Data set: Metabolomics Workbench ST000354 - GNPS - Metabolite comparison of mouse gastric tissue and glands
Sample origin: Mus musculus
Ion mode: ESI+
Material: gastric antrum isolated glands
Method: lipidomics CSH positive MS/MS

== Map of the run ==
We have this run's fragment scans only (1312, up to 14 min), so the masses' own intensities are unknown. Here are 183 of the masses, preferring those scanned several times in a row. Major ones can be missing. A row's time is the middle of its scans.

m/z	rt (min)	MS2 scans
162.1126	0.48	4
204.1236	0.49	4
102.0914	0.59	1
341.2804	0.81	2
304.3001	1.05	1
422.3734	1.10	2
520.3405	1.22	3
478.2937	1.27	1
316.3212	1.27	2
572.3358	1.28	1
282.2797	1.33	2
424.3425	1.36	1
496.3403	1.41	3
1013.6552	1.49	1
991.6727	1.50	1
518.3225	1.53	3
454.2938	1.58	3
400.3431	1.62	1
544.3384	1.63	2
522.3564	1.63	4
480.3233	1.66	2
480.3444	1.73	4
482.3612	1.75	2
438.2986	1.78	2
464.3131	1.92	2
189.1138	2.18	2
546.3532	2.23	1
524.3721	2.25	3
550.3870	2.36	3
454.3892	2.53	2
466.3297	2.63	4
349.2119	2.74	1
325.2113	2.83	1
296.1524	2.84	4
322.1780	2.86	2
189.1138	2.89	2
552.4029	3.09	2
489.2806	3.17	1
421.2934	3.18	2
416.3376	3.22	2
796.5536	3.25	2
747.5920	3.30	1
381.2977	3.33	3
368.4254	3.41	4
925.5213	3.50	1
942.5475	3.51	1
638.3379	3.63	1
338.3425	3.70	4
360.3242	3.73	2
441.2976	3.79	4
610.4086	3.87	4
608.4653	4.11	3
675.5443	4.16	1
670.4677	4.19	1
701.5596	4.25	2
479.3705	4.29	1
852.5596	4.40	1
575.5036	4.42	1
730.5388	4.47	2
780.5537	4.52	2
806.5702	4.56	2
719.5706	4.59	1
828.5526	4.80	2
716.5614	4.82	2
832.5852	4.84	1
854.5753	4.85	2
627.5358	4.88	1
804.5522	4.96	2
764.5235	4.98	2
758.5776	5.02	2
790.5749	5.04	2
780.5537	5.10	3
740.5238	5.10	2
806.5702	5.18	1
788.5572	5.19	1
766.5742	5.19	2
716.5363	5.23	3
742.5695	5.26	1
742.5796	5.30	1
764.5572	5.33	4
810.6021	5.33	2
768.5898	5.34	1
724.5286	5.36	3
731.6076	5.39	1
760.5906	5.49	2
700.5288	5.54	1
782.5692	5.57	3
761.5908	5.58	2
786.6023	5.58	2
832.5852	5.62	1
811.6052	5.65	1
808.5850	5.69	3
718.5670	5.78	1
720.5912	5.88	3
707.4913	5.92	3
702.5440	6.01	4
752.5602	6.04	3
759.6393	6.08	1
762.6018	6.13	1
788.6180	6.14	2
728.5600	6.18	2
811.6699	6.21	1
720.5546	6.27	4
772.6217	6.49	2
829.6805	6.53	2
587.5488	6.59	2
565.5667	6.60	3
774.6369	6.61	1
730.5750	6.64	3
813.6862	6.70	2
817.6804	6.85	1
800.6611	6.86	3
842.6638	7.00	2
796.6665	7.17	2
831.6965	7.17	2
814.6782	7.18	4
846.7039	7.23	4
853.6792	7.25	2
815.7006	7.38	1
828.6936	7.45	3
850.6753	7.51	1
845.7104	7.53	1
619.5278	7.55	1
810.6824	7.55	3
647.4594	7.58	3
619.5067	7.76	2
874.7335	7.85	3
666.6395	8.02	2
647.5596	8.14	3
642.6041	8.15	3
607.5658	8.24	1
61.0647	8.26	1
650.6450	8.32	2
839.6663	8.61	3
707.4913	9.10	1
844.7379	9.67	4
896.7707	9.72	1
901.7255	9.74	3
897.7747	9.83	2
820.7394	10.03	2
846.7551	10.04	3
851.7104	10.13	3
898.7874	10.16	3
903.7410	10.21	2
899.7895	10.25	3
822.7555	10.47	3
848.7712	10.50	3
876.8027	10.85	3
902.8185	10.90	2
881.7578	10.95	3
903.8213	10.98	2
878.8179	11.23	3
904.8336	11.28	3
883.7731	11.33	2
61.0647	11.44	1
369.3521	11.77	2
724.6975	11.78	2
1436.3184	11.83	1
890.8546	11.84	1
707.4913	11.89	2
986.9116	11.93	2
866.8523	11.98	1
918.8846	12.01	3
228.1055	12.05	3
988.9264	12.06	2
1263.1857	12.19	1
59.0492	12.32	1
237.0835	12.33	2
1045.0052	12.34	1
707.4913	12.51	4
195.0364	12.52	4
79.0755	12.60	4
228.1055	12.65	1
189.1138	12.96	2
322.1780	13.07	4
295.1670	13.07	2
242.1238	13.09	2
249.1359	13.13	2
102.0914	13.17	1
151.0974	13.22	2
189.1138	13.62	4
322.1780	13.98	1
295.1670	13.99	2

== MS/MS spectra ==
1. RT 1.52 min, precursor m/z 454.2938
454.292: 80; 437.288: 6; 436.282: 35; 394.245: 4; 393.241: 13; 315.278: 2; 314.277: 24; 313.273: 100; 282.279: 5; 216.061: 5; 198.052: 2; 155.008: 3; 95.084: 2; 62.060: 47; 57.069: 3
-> Fragments are those of a lysophosphatidylethanolamine. Mass fits LPE 16:0, C21H44NO7P, as [M+H]+.
Assigned peaks: 454.292 C21H45NO7P+ precursor | 436.282 C21H43NO6P+ (H2O lost) | 393.241 C19H38O6P+ (C2H7NO lost) | 313.273 C19H37O3+ | 282.279 C18H36NO+ | 62.060 C2H8NO+

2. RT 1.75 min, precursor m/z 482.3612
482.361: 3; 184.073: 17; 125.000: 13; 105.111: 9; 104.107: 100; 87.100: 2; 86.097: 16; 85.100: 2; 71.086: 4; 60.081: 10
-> C24H52NO6P, seen as [M+H]+: LPC O-16:0. The spectrum gives chain length, not branching or attachment site. (ether lysophosphatidylcholine).
Assigned peaks: 482.361 C24H53NO6P+ precursor | 184.073 C5H15NO4P+ | 125.000 C2H6O4P+ | 104.107 C5H14NO+ | 86.097 C5H12N+ | 85.100 C6H13+ | 71.086 C5H11+ | 60.081 C3H10N+

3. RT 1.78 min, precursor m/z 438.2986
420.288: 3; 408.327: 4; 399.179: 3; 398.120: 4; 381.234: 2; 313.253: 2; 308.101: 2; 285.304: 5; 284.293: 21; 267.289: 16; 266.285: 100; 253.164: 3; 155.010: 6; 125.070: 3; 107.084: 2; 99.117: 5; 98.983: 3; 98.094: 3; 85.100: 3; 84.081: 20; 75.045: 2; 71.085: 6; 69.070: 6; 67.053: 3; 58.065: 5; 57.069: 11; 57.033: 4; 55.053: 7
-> [M+H]+ of C21H44NO6P. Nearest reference: LPE O-16:1; the fit is partial. The chain is known only by its carbons and double bonds. Belongs to ether lysophosphatidylethanolamine.
Assigned peaks: 284.293 C18H38NO+ | 266.285 C18H36N+ | 155.010 C3H8O5P+ | 84.081 C5H10N+

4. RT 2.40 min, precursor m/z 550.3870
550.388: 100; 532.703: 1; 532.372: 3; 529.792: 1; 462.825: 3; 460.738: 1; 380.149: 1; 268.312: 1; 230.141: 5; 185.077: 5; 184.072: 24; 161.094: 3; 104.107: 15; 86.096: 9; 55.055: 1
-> [M+H]+ of LPC 20:1, C28H56NO7P (rule-based lipid annotation). The chain is known only by its carbons and double bonds.
Assigned peaks: 550.388 C28H57NO7P+ precursor | 104.107 C5H14NO+ | 86.096 C5H12N+

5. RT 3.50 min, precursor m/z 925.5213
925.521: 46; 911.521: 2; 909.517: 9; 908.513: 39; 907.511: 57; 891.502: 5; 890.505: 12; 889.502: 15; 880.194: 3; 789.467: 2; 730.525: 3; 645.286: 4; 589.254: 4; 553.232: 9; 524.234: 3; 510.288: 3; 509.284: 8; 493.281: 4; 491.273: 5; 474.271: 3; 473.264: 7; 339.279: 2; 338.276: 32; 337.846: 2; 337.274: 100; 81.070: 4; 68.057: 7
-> [M+H]+ of C45H82O15P2; probably CCCCCC=CCC=CCCCCCCCC(=O)OCC(O)COP(=O)(O)OCC(O)COP(=O)(O)OCC(O)COC(=O)CCCCCCCC=CCC=CCCCCC or a near isomer. Confidence 0.75. Class: Glycerophospholipids.
Assigned peaks: 925.521 C45H83O15P2+ precursor | 907.511 C45H81O14P2+ (H2O lost) | 890.505 C45H80O13P2+• | 889.502 C45H79O13P2+ (2 H2O lost) | 553.232 C24H43O10P2+ | 491.273 C38H35+ | 337.274 C21H37O3+

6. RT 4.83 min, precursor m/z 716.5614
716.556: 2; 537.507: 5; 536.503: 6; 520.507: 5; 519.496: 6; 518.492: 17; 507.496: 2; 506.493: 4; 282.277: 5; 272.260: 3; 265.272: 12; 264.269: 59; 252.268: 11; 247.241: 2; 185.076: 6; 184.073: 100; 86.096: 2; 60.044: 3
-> [M+H]+ of PC O-32:2, C40H78NO7P (rule-based lipid annotation). Sum composition; the individual chains are not resolved.
Assigned peaks: 716.556 C40H79NO7P+ precursor | 536.503 C34H66NO3+ | 520.507 C34H66NO2+ | 518.492 C34H64NO2+ | 264.269 C18H34N+ | 252.268 C17H34N+ | 184.073 C5H15NO4P+

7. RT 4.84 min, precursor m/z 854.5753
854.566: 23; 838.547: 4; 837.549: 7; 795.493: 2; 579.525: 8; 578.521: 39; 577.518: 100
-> [M+NH4]+ of PI 34:1, C43H81O13P (rule-based lipid annotation).
Assigned peaks: 854.566 C43H85NO13P+ precursor | 837.549 C43H82O13P+ (NH3 lost) | 577.518 C37H69O4+

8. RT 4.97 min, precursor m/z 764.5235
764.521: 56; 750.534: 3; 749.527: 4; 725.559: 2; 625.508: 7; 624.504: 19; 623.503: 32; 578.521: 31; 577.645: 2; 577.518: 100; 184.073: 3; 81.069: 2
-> Level 3: PE 38:6 | C43H74NO8P | [M+H]+. Sum composition; the individual chains are not resolved.
Assigned peaks: 764.521 C43H75NO8P+ precursor | 623.503 C41H67O4+ | 577.518 C37H69O4+

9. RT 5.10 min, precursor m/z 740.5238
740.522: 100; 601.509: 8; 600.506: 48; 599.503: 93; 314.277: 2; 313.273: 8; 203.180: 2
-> [M+H]+ of PE 36:4, C41H74NO8P (rule-based lipid annotation). Only the total of carbons and double bonds is known.
Assigned peaks: 740.522 C41H75NO8P+ precursor | 599.503 C39H67O4+ | 313.273 C19H37O3+

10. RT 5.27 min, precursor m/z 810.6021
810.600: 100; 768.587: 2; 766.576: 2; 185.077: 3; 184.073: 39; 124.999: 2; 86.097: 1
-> Level 3: PC 38:4 | C46H84NO8P | [M+H]+.
Assigned peaks: 810.600 C46H85NO8P+ precursor | 768.587 C44H83NO7P+ (C2H2O lost) | 766.576 C44H81NO7P+ (C2H4O lost) | 184.073 C5H15NO4P+ | 124.999 C2H6O4P+

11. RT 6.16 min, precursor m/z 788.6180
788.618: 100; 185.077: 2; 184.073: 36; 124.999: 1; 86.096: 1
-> PC 36:1, C44H86NO8P, [M+H]+; phosphatidylcholine by its class-specific fragments. Sum composition; the individual chains are not resolved.
Assigned peaks: 788.618 C44H87NO8P+ precursor | 184.073 C5H15NO4P+

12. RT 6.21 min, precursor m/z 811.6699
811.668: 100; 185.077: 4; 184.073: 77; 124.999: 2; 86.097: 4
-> Level 3: SM 42:3;O2 | C47H91N2O6P | [M+H]+. Only the total of carbons and double bonds is known.
Assigned peaks: 811.668 C47H92N2O6P+ precursor | 184.073 C5H15NO4P+ | 86.097 C5H12N+

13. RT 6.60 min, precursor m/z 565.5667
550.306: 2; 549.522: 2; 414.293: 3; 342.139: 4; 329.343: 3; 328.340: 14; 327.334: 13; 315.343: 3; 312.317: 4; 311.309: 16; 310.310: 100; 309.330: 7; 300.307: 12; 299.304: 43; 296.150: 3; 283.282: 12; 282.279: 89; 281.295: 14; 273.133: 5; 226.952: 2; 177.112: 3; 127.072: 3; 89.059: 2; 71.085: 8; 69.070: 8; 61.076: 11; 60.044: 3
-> [M+H]+ of C36H72N2O2; probably N-[2-(hexadecanoylamino)ethyl]octadecanamide, CCCCCCCCCCCCCCCCCC(=O)NCCNC(=O)CCCCCCCCCCCCCCC or a near isomer. Confidence 0.73. Class: Fatty Acyls. A better scan would help confirm this.
Assigned peaks: 310.310 C20H40NO+ | 282.279 C18H36NO+ | 281.295 C18H37N2+ | 71.085 C5H11+ | 69.070 C5H9+ | 61.076 C2H9N2+

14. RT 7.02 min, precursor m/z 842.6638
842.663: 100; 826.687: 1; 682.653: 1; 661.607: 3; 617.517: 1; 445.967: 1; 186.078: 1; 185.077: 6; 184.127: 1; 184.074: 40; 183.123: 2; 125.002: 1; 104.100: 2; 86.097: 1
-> [M+H]+ of PC 40:2, C48H92NO8P (rule-based lipid annotation). Sum composition; the individual chains are not resolved.
Assigned peaks: 842.663 C48H93NO8P+ precursor | 184.074 C5H15NO4P+

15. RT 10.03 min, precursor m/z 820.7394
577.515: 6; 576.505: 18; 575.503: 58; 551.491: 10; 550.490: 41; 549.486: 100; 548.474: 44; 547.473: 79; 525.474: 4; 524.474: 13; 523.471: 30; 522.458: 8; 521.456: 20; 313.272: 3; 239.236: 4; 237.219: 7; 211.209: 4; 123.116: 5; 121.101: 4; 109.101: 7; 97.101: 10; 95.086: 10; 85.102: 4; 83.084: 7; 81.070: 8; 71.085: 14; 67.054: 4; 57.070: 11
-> triacylglycerol; TG 48:2; C51H94O6; [M+NH4]+. Sum composition; the individual chains are not resolved.
Assigned peaks: 575.503 C37H67O4+ | 549.486 C35H65O4+ | 547.473 C35H63O4+ | 523.471 C33H63O4+ | 521.456 C33H61O4+ | 121.101 C9H13+ | 109.101 C8H13+ | 97.101 C7H13+ | 95.086 C7H11+ | 81.070 C6H9+ | 71.085 C5H11+ | 57.070 C4H9+

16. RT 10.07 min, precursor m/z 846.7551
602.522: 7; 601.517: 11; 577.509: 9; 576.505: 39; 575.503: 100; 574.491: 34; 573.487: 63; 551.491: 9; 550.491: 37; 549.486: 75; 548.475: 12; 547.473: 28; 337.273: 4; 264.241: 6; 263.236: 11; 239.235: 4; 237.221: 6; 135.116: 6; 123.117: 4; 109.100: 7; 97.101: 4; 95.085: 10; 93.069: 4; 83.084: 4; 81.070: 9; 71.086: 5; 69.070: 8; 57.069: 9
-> Lipid: TG 50:3 (C53H96O6, [M+NH4]+).
Assigned peaks: 601.517 C39H69O4+ | 575.503 C37H67O4+ | 573.487 C37H65O4+ | 549.486 C35H65O4+ | 547.473 C35H63O4+ | 263.236 C18H31O+ | 237.221 C16H29O+ | 135.116 C10H15+ | 123.117 C9H15+ | 109.100 C8H13+ | 97.101 C7H13+ | 95.085 C7H11+ | 93.069 C7H9+ | 81.070 C6H9+ | 71.086 C5H11+ | 69.070 C5H9+ | 57.069 C4H9+

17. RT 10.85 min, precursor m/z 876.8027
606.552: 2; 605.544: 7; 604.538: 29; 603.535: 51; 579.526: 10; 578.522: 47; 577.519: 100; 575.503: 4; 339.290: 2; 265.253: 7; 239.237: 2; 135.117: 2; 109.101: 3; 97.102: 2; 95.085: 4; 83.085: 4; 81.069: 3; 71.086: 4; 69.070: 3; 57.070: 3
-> [M+NH4]+ of TG 52:2, C55H102O6 (rule-based lipid annotation).
Assigned peaks: 603.535 C39H71O4+ | 577.519 C37H69O4+ | 575.503 C37H67O4+ | 265.253 C18H33O+

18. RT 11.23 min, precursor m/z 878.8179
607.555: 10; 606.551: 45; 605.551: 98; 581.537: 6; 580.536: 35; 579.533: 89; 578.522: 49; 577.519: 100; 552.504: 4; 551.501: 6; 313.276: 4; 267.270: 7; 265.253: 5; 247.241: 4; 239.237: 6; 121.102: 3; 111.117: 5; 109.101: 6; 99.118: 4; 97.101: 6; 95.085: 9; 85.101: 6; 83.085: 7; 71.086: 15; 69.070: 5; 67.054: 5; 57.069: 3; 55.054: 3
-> Lipid: TG 52:1 (C55H104O6, [M+NH4]+).
Assigned peaks: 605.551 C39H73O4+ | 579.533 C37H71O4+ | 577.519 C37H69O4+ | 551.501 C35H67O4+ | 265.253 C18H33O+ | 239.237 C16H31O+ | 111.117 C8H15+ | 109.101 C8H13+ | 97.101 C7H13+ | 95.085 C7H11+ | 85.101 C6H13+ | 83.085 C6H11+ | 71.086 C5H11+ | 69.070 C5H9+ | 67.054 C5H7+

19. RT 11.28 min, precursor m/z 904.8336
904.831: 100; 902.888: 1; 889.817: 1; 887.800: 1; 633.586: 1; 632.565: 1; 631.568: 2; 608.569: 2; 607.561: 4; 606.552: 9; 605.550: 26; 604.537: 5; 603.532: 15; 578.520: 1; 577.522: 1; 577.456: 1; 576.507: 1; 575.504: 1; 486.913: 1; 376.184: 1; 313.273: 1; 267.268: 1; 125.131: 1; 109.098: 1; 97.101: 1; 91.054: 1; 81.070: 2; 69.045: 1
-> Lipid: TG 54:2 (C57H106O6, [M+NH4]+). Sum composition; the individual chains are not resolved.
Assigned peaks: 904.831 C57H110NO6+ precursor | 631.568 C41H75O4+ | 605.550 C39H73O4+ | 603.532 C39H71O4+ | 313.273 C19H37O3+ | 81.070 C6H9+

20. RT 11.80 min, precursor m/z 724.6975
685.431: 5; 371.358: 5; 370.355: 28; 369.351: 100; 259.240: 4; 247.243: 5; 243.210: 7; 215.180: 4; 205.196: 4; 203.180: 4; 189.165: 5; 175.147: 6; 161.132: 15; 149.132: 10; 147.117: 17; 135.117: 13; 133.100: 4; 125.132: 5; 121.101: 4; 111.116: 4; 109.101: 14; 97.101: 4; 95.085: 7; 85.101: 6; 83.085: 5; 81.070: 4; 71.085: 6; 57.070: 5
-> cholesteryl ester; CE 22:1; C49H86O2; [M+NH4]+.
Assigned peaks: 369.351 C27H45+ | 243.210 C18H27+ | 203.180 C15H23+ | 175.147 C13H19+ | 161.132 C12H17+ | 149.132 C11H17+ | 147.117 C11H15+ | 135.117 C10H15+ | 125.132 C9H17+ | 109.101 C8H13+ | 97.101 C7H13+ | 95.085 C7H11+ | 85.101 C6H13+ | 83.085 C6H11+ | 81.070 C6H9+ | 71.085 C5H11+ | 57.070 C4H9+

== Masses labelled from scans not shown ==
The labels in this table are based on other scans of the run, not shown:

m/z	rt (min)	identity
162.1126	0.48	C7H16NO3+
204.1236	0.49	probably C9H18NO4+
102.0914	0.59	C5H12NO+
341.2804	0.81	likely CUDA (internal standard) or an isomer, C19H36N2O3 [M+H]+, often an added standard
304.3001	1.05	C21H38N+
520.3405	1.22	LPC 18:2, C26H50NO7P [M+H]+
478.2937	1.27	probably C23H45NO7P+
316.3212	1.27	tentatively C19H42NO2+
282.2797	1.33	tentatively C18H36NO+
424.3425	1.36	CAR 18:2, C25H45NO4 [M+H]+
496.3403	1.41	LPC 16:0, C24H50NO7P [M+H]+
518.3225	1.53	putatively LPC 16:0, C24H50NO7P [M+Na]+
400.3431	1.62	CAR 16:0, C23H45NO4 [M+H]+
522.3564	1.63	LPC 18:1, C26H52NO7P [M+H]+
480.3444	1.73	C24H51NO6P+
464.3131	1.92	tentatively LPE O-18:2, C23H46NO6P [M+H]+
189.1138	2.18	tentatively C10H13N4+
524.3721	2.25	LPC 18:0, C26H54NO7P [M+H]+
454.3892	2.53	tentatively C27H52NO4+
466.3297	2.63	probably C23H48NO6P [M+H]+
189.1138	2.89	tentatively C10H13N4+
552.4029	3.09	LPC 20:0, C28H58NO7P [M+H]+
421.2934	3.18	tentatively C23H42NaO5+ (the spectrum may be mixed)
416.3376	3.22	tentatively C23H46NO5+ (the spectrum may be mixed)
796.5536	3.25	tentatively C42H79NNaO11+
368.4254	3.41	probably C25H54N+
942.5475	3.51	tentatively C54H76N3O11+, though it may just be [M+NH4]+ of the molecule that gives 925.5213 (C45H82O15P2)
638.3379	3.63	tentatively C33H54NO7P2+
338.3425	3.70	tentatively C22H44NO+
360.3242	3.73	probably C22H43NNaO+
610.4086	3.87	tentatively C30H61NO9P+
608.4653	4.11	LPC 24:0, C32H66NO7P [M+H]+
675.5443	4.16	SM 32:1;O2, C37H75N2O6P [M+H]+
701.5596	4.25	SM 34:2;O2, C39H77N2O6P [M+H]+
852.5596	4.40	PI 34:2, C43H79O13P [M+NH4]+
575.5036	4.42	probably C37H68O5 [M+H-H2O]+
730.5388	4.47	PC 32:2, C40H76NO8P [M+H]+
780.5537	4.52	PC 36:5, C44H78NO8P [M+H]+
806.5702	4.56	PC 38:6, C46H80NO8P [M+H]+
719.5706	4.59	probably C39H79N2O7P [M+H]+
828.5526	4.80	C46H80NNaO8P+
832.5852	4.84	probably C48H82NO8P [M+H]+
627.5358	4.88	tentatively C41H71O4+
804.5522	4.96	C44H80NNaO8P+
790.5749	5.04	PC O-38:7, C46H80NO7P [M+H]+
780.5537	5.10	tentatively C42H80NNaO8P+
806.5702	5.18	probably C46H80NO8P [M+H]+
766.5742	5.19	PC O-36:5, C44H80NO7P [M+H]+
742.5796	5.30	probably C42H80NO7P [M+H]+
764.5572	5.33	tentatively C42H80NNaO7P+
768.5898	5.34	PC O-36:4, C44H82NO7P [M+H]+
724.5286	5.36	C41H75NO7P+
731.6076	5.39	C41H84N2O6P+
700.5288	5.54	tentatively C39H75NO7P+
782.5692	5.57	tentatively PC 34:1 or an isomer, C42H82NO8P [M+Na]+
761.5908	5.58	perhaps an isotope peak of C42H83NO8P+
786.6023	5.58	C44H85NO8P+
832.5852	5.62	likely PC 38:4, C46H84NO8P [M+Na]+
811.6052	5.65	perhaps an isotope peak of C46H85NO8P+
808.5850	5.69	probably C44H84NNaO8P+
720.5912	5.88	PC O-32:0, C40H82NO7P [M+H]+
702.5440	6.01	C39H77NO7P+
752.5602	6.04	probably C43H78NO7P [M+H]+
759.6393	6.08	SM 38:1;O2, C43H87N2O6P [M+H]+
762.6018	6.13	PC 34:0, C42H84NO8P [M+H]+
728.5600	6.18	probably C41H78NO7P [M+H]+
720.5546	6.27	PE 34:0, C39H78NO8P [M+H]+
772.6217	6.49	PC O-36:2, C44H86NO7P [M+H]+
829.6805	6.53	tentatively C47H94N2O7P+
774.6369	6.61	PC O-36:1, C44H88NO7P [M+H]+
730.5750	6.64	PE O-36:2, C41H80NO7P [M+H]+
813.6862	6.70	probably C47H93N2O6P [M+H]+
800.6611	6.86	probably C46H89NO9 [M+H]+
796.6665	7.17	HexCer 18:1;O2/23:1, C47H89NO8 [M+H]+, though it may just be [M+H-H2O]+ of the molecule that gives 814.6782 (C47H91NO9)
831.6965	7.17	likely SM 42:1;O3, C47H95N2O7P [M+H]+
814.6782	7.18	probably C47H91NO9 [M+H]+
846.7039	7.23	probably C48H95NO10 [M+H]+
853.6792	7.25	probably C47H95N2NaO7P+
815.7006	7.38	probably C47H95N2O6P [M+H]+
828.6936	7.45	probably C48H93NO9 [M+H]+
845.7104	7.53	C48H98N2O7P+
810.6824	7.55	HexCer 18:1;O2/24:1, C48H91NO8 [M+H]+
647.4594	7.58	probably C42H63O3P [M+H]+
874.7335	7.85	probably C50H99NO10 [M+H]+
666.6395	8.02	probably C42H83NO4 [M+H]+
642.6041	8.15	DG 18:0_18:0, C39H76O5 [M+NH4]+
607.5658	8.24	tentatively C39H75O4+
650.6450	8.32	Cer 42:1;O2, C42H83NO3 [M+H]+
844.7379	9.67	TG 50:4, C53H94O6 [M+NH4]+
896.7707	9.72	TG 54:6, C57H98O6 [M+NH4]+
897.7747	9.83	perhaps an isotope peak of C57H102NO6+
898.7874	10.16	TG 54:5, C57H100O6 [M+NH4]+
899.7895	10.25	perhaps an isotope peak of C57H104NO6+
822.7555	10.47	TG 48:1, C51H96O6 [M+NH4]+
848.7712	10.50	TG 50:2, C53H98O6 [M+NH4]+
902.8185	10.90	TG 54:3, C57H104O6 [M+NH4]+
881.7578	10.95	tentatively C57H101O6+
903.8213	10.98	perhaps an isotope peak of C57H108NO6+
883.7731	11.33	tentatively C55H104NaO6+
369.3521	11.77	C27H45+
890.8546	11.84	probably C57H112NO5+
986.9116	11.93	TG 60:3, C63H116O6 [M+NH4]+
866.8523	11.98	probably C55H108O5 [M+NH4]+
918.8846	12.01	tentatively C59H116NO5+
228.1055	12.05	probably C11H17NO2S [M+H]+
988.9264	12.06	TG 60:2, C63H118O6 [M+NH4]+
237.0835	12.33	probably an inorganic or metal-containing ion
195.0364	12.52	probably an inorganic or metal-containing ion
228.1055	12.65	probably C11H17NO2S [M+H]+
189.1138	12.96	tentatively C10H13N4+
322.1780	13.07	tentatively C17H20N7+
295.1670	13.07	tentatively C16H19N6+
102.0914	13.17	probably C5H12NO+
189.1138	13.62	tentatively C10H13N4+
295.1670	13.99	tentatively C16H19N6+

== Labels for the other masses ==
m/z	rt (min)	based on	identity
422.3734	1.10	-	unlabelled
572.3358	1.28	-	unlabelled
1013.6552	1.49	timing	probably [2M+Na]+ of the molecule that gives 496.3403 (LPC 16:0)
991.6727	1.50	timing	probably [2M+H]+ of the molecule that gives 518.3225 (putatively LPC 16:0)
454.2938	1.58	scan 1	LPE 16:0, C21H44NO7P [M+H]+
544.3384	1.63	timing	probably [M+Na]+ of the molecule that gives 522.3564 (LPC 18:1)
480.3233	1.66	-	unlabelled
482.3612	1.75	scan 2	putatively LPC O-16:0, C24H52NO6P [M+H]+
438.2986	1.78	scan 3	tentatively LPE O-16:1 or an isomer, C21H44NO6P [M+H]+
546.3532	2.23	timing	probably [M+Na]+ of the molecule that gives 524.3721 (LPC 18:0)
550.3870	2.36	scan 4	LPC 20:1, C28H56NO7P [M+H]+
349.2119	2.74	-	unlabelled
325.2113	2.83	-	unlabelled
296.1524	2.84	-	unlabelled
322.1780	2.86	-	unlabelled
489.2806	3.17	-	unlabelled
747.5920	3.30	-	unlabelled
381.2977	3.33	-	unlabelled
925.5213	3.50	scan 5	likely CCCCCC=CCC=CCCCCCCCC(=O)OCC(O)COP(=O)(O)OCC(O)COP(=O)(O)OCC(O)COC(=O)CCCCCCCC=CCC=CCCCCC or an isomer, C45H82O15P2 [M+H]+
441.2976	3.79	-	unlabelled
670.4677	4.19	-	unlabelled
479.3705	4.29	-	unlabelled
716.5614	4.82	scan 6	PC O-32:2, C40H78NO7P [M+H]+
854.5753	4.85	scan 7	PI 34:1, C43H81O13P [M+NH4]+
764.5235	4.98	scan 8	PE 38:6, C43H74NO8P [M+H]+
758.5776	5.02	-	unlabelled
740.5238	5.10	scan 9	PE 36:4, C41H74NO8P [M+H]+
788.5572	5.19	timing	probably [M+Na]+ of the molecule that gives 766.5742 (PC O-36:5)
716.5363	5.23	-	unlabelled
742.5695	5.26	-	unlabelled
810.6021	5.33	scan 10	PC 38:4, C46H84NO8P [M+H]+
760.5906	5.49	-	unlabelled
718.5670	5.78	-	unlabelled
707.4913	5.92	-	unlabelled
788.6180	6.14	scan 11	PC 36:1, C44H86NO8P [M+H]+
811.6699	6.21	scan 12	SM 42:3;O2, C47H91N2O6P [M+H]+
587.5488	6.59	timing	probably [M+Na]+ of the molecule that gives 565.5667 (likely N-[2-(hexadecanoylamino)ethyl]octadecanamide or an isomer), usually a lab contaminant
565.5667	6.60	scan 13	likely N-[2-(hexadecanoylamino)ethyl]octadecanamide or an isomer, C36H72N2O2 [M+H]+, usually a lab contaminant
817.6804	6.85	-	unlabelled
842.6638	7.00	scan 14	PC 40:2, C48H92NO8P [M+H]+
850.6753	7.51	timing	probably [M+Na]+ of the molecule that gives 828.6936 (C48H93NO9)
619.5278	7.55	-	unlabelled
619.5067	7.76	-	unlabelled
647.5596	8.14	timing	probably [M+Na]+ of the molecule that gives 642.6041 (DG 18:0_18:0)
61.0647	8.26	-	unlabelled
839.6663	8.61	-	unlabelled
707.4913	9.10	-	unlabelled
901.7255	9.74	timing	probably [M+Na]+ of the molecule that gives 896.7707 (TG 54:6)
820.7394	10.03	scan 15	TG 48:2, C51H94O6 [M+NH4]+
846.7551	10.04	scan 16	TG 50:3, C53H96O6 [M+NH4]+
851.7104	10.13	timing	probably [M+Na]+ of the molecule that gives 846.7551 (TG 50:3)
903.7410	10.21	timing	probably [M+Na]+ of the molecule that gives 898.7874 (TG 54:5)
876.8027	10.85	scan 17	TG 52:2, C55H102O6 [M+NH4]+
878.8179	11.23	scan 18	TG 52:1, C55H104O6 [M+NH4]+
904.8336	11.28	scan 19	TG 54:2, C57H106O6 [M+NH4]+
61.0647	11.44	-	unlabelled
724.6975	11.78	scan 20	CE 22:1, C49H86O2 [M+NH4]+
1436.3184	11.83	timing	probably [2M+Na]+ of the molecule that gives 724.6975 (CE 22:1)
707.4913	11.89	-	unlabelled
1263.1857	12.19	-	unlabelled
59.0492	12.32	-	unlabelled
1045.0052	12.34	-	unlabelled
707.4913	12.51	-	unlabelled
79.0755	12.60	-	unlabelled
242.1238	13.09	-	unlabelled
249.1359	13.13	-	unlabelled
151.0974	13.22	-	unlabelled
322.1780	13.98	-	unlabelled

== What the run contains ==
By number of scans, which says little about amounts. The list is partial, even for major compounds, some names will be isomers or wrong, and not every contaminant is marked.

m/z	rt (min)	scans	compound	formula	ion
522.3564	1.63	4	LPC 18:1	C26H52NO7P	[M+H]+
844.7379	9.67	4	TG 50:4	C53H94O6	[M+NH4]+
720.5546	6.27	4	PE 34:0	C39H78NO8P	[M+H]+
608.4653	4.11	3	LPC 24:0	C32H66NO7P	[M+H]+
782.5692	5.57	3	tentatively PC 34:1 or an isomer	C42H82NO8P	[M+Na]+
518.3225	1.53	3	putatively LPC 16:0	C24H50NO7P	[M+Na]+
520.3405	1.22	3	LPC 18:2	C26H50NO7P	[M+H]+
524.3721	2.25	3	LPC 18:0	C26H54NO7P	[M+H]+
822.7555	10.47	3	TG 48:1	C51H96O6	[M+NH4]+
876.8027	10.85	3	TG 52:2	C55H102O6	[M+NH4]+
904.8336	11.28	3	TG 54:2	C57H106O6	[M+NH4]+
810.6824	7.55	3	HexCer 18:1;O2/24:1	C48H91NO8	[M+H]+
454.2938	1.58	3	LPE 16:0	C21H44NO7P	[M+H]+
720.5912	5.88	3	PC O-32:0	C40H82NO7P	[M+H]+
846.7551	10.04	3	TG 50:3	C53H96O6	[M+NH4]+
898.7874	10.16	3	TG 54:5	C57H100O6	[M+NH4]+
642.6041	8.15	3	DG 18:0_18:0	C39H76O5	[M+NH4]+
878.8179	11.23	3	TG 52:1	C55H104O6	[M+NH4]+
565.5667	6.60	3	likely N-[2-(hexadecanoylamino)ethyl]octadecanamide or an isomer, usually a lab contaminant	C36H72N2O2	[M+H]+
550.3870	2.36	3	LPC 20:1	C28H56NO7P	[M+H]+
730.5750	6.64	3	PE O-36:2	C41H80NO7P	[M+H]+
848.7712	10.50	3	TG 50:2	C53H98O6	[M+NH4]+
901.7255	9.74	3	TG 54:6	C57H98O6	probably [M+Na]+
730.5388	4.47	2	PC 32:2	C40H76NO8P	[M+H]+
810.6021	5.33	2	PC 38:4	C46H84NO8P	[M+H]+
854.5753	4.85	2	PI 34:1	C43H81O13P	[M+NH4]+
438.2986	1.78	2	tentatively LPE O-16:1 or an isomer	C21H44NO6P	[M+H]+
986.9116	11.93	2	TG 60:3	C63H116O6	[M+NH4]+
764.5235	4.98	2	PE 38:6	C43H74NO8P	[M+H]+
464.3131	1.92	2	tentatively LPE O-18:2	C23H46NO6P	[M+H]+
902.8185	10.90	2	TG 54:3	C57H104O6	[M+NH4]+
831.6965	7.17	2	likely SM 42:1;O3	C47H95N2O7P	[M+H]+
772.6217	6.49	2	PC O-36:2	C44H86NO7P	[M+H]+
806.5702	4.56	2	PC 38:6	C46H80NO8P	[M+H]+
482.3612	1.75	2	putatively LPC O-16:0	C24H52NO6P	[M+H]+
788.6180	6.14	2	PC 36:1	C44H86NO8P	[M+H]+
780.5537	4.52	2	PC 36:5	C44H78NO8P	[M+H]+
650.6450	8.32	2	Cer 42:1;O2	C42H83NO3	[M+H]+
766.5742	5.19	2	PC O-36:5	C44H80NO7P	[M+H]+
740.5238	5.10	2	PE 36:4	C41H74NO8P	[M+H]+
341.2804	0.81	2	likely CUDA (internal standard) or an isomer, often an added standard	C19H36N2O3	[M+H]+
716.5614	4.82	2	PC O-32:2	C40H78NO7P	[M+H]+
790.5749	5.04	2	PC O-38:7	C46H80NO7P	[M+H]+
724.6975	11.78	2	CE 22:1	C49H86O2	[M+NH4]+
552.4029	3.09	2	LPC 20:0	C28H58NO7P	[M+H]+
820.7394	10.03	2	TG 48:2	C51H94O6	[M+NH4]+
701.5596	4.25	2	SM 34:2;O2	C39H77N2O6P	[M+H]+
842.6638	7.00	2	PC 40:2	C48H92NO8P	[M+H]+
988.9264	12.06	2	TG 60:2	C63H118O6	[M+NH4]+
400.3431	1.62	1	CAR 16:0	C23H45NO4	[M+H]+
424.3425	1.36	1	CAR 18:2	C25H45NO4	[M+H]+
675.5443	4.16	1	SM 32:1;O2	C37H75N2O6P	[M+H]+
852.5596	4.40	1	PI 34:2	C43H79O13P	[M+NH4]+
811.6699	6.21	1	SM 42:3;O2	C47H91N2O6P	[M+H]+
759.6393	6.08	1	SM 38:1;O2	C43H87N2O6P	[M+H]+
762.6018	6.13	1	PC 34:0	C42H84NO8P	[M+H]+
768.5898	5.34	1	PC O-36:4	C44H82NO7P	[M+H]+
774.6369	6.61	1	PC O-36:1	C44H88NO7P	[M+H]+
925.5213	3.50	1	likely CCCCCC=CCC=CCCCCCCCC(=O)OCC(O)COP(=O)(O)OCC(O)COP(=O)(O)OCC(O)COC(=O)CCCCCCCC=CCC=CCCCCC or an isomer	C45H82O15P2	[M+H]+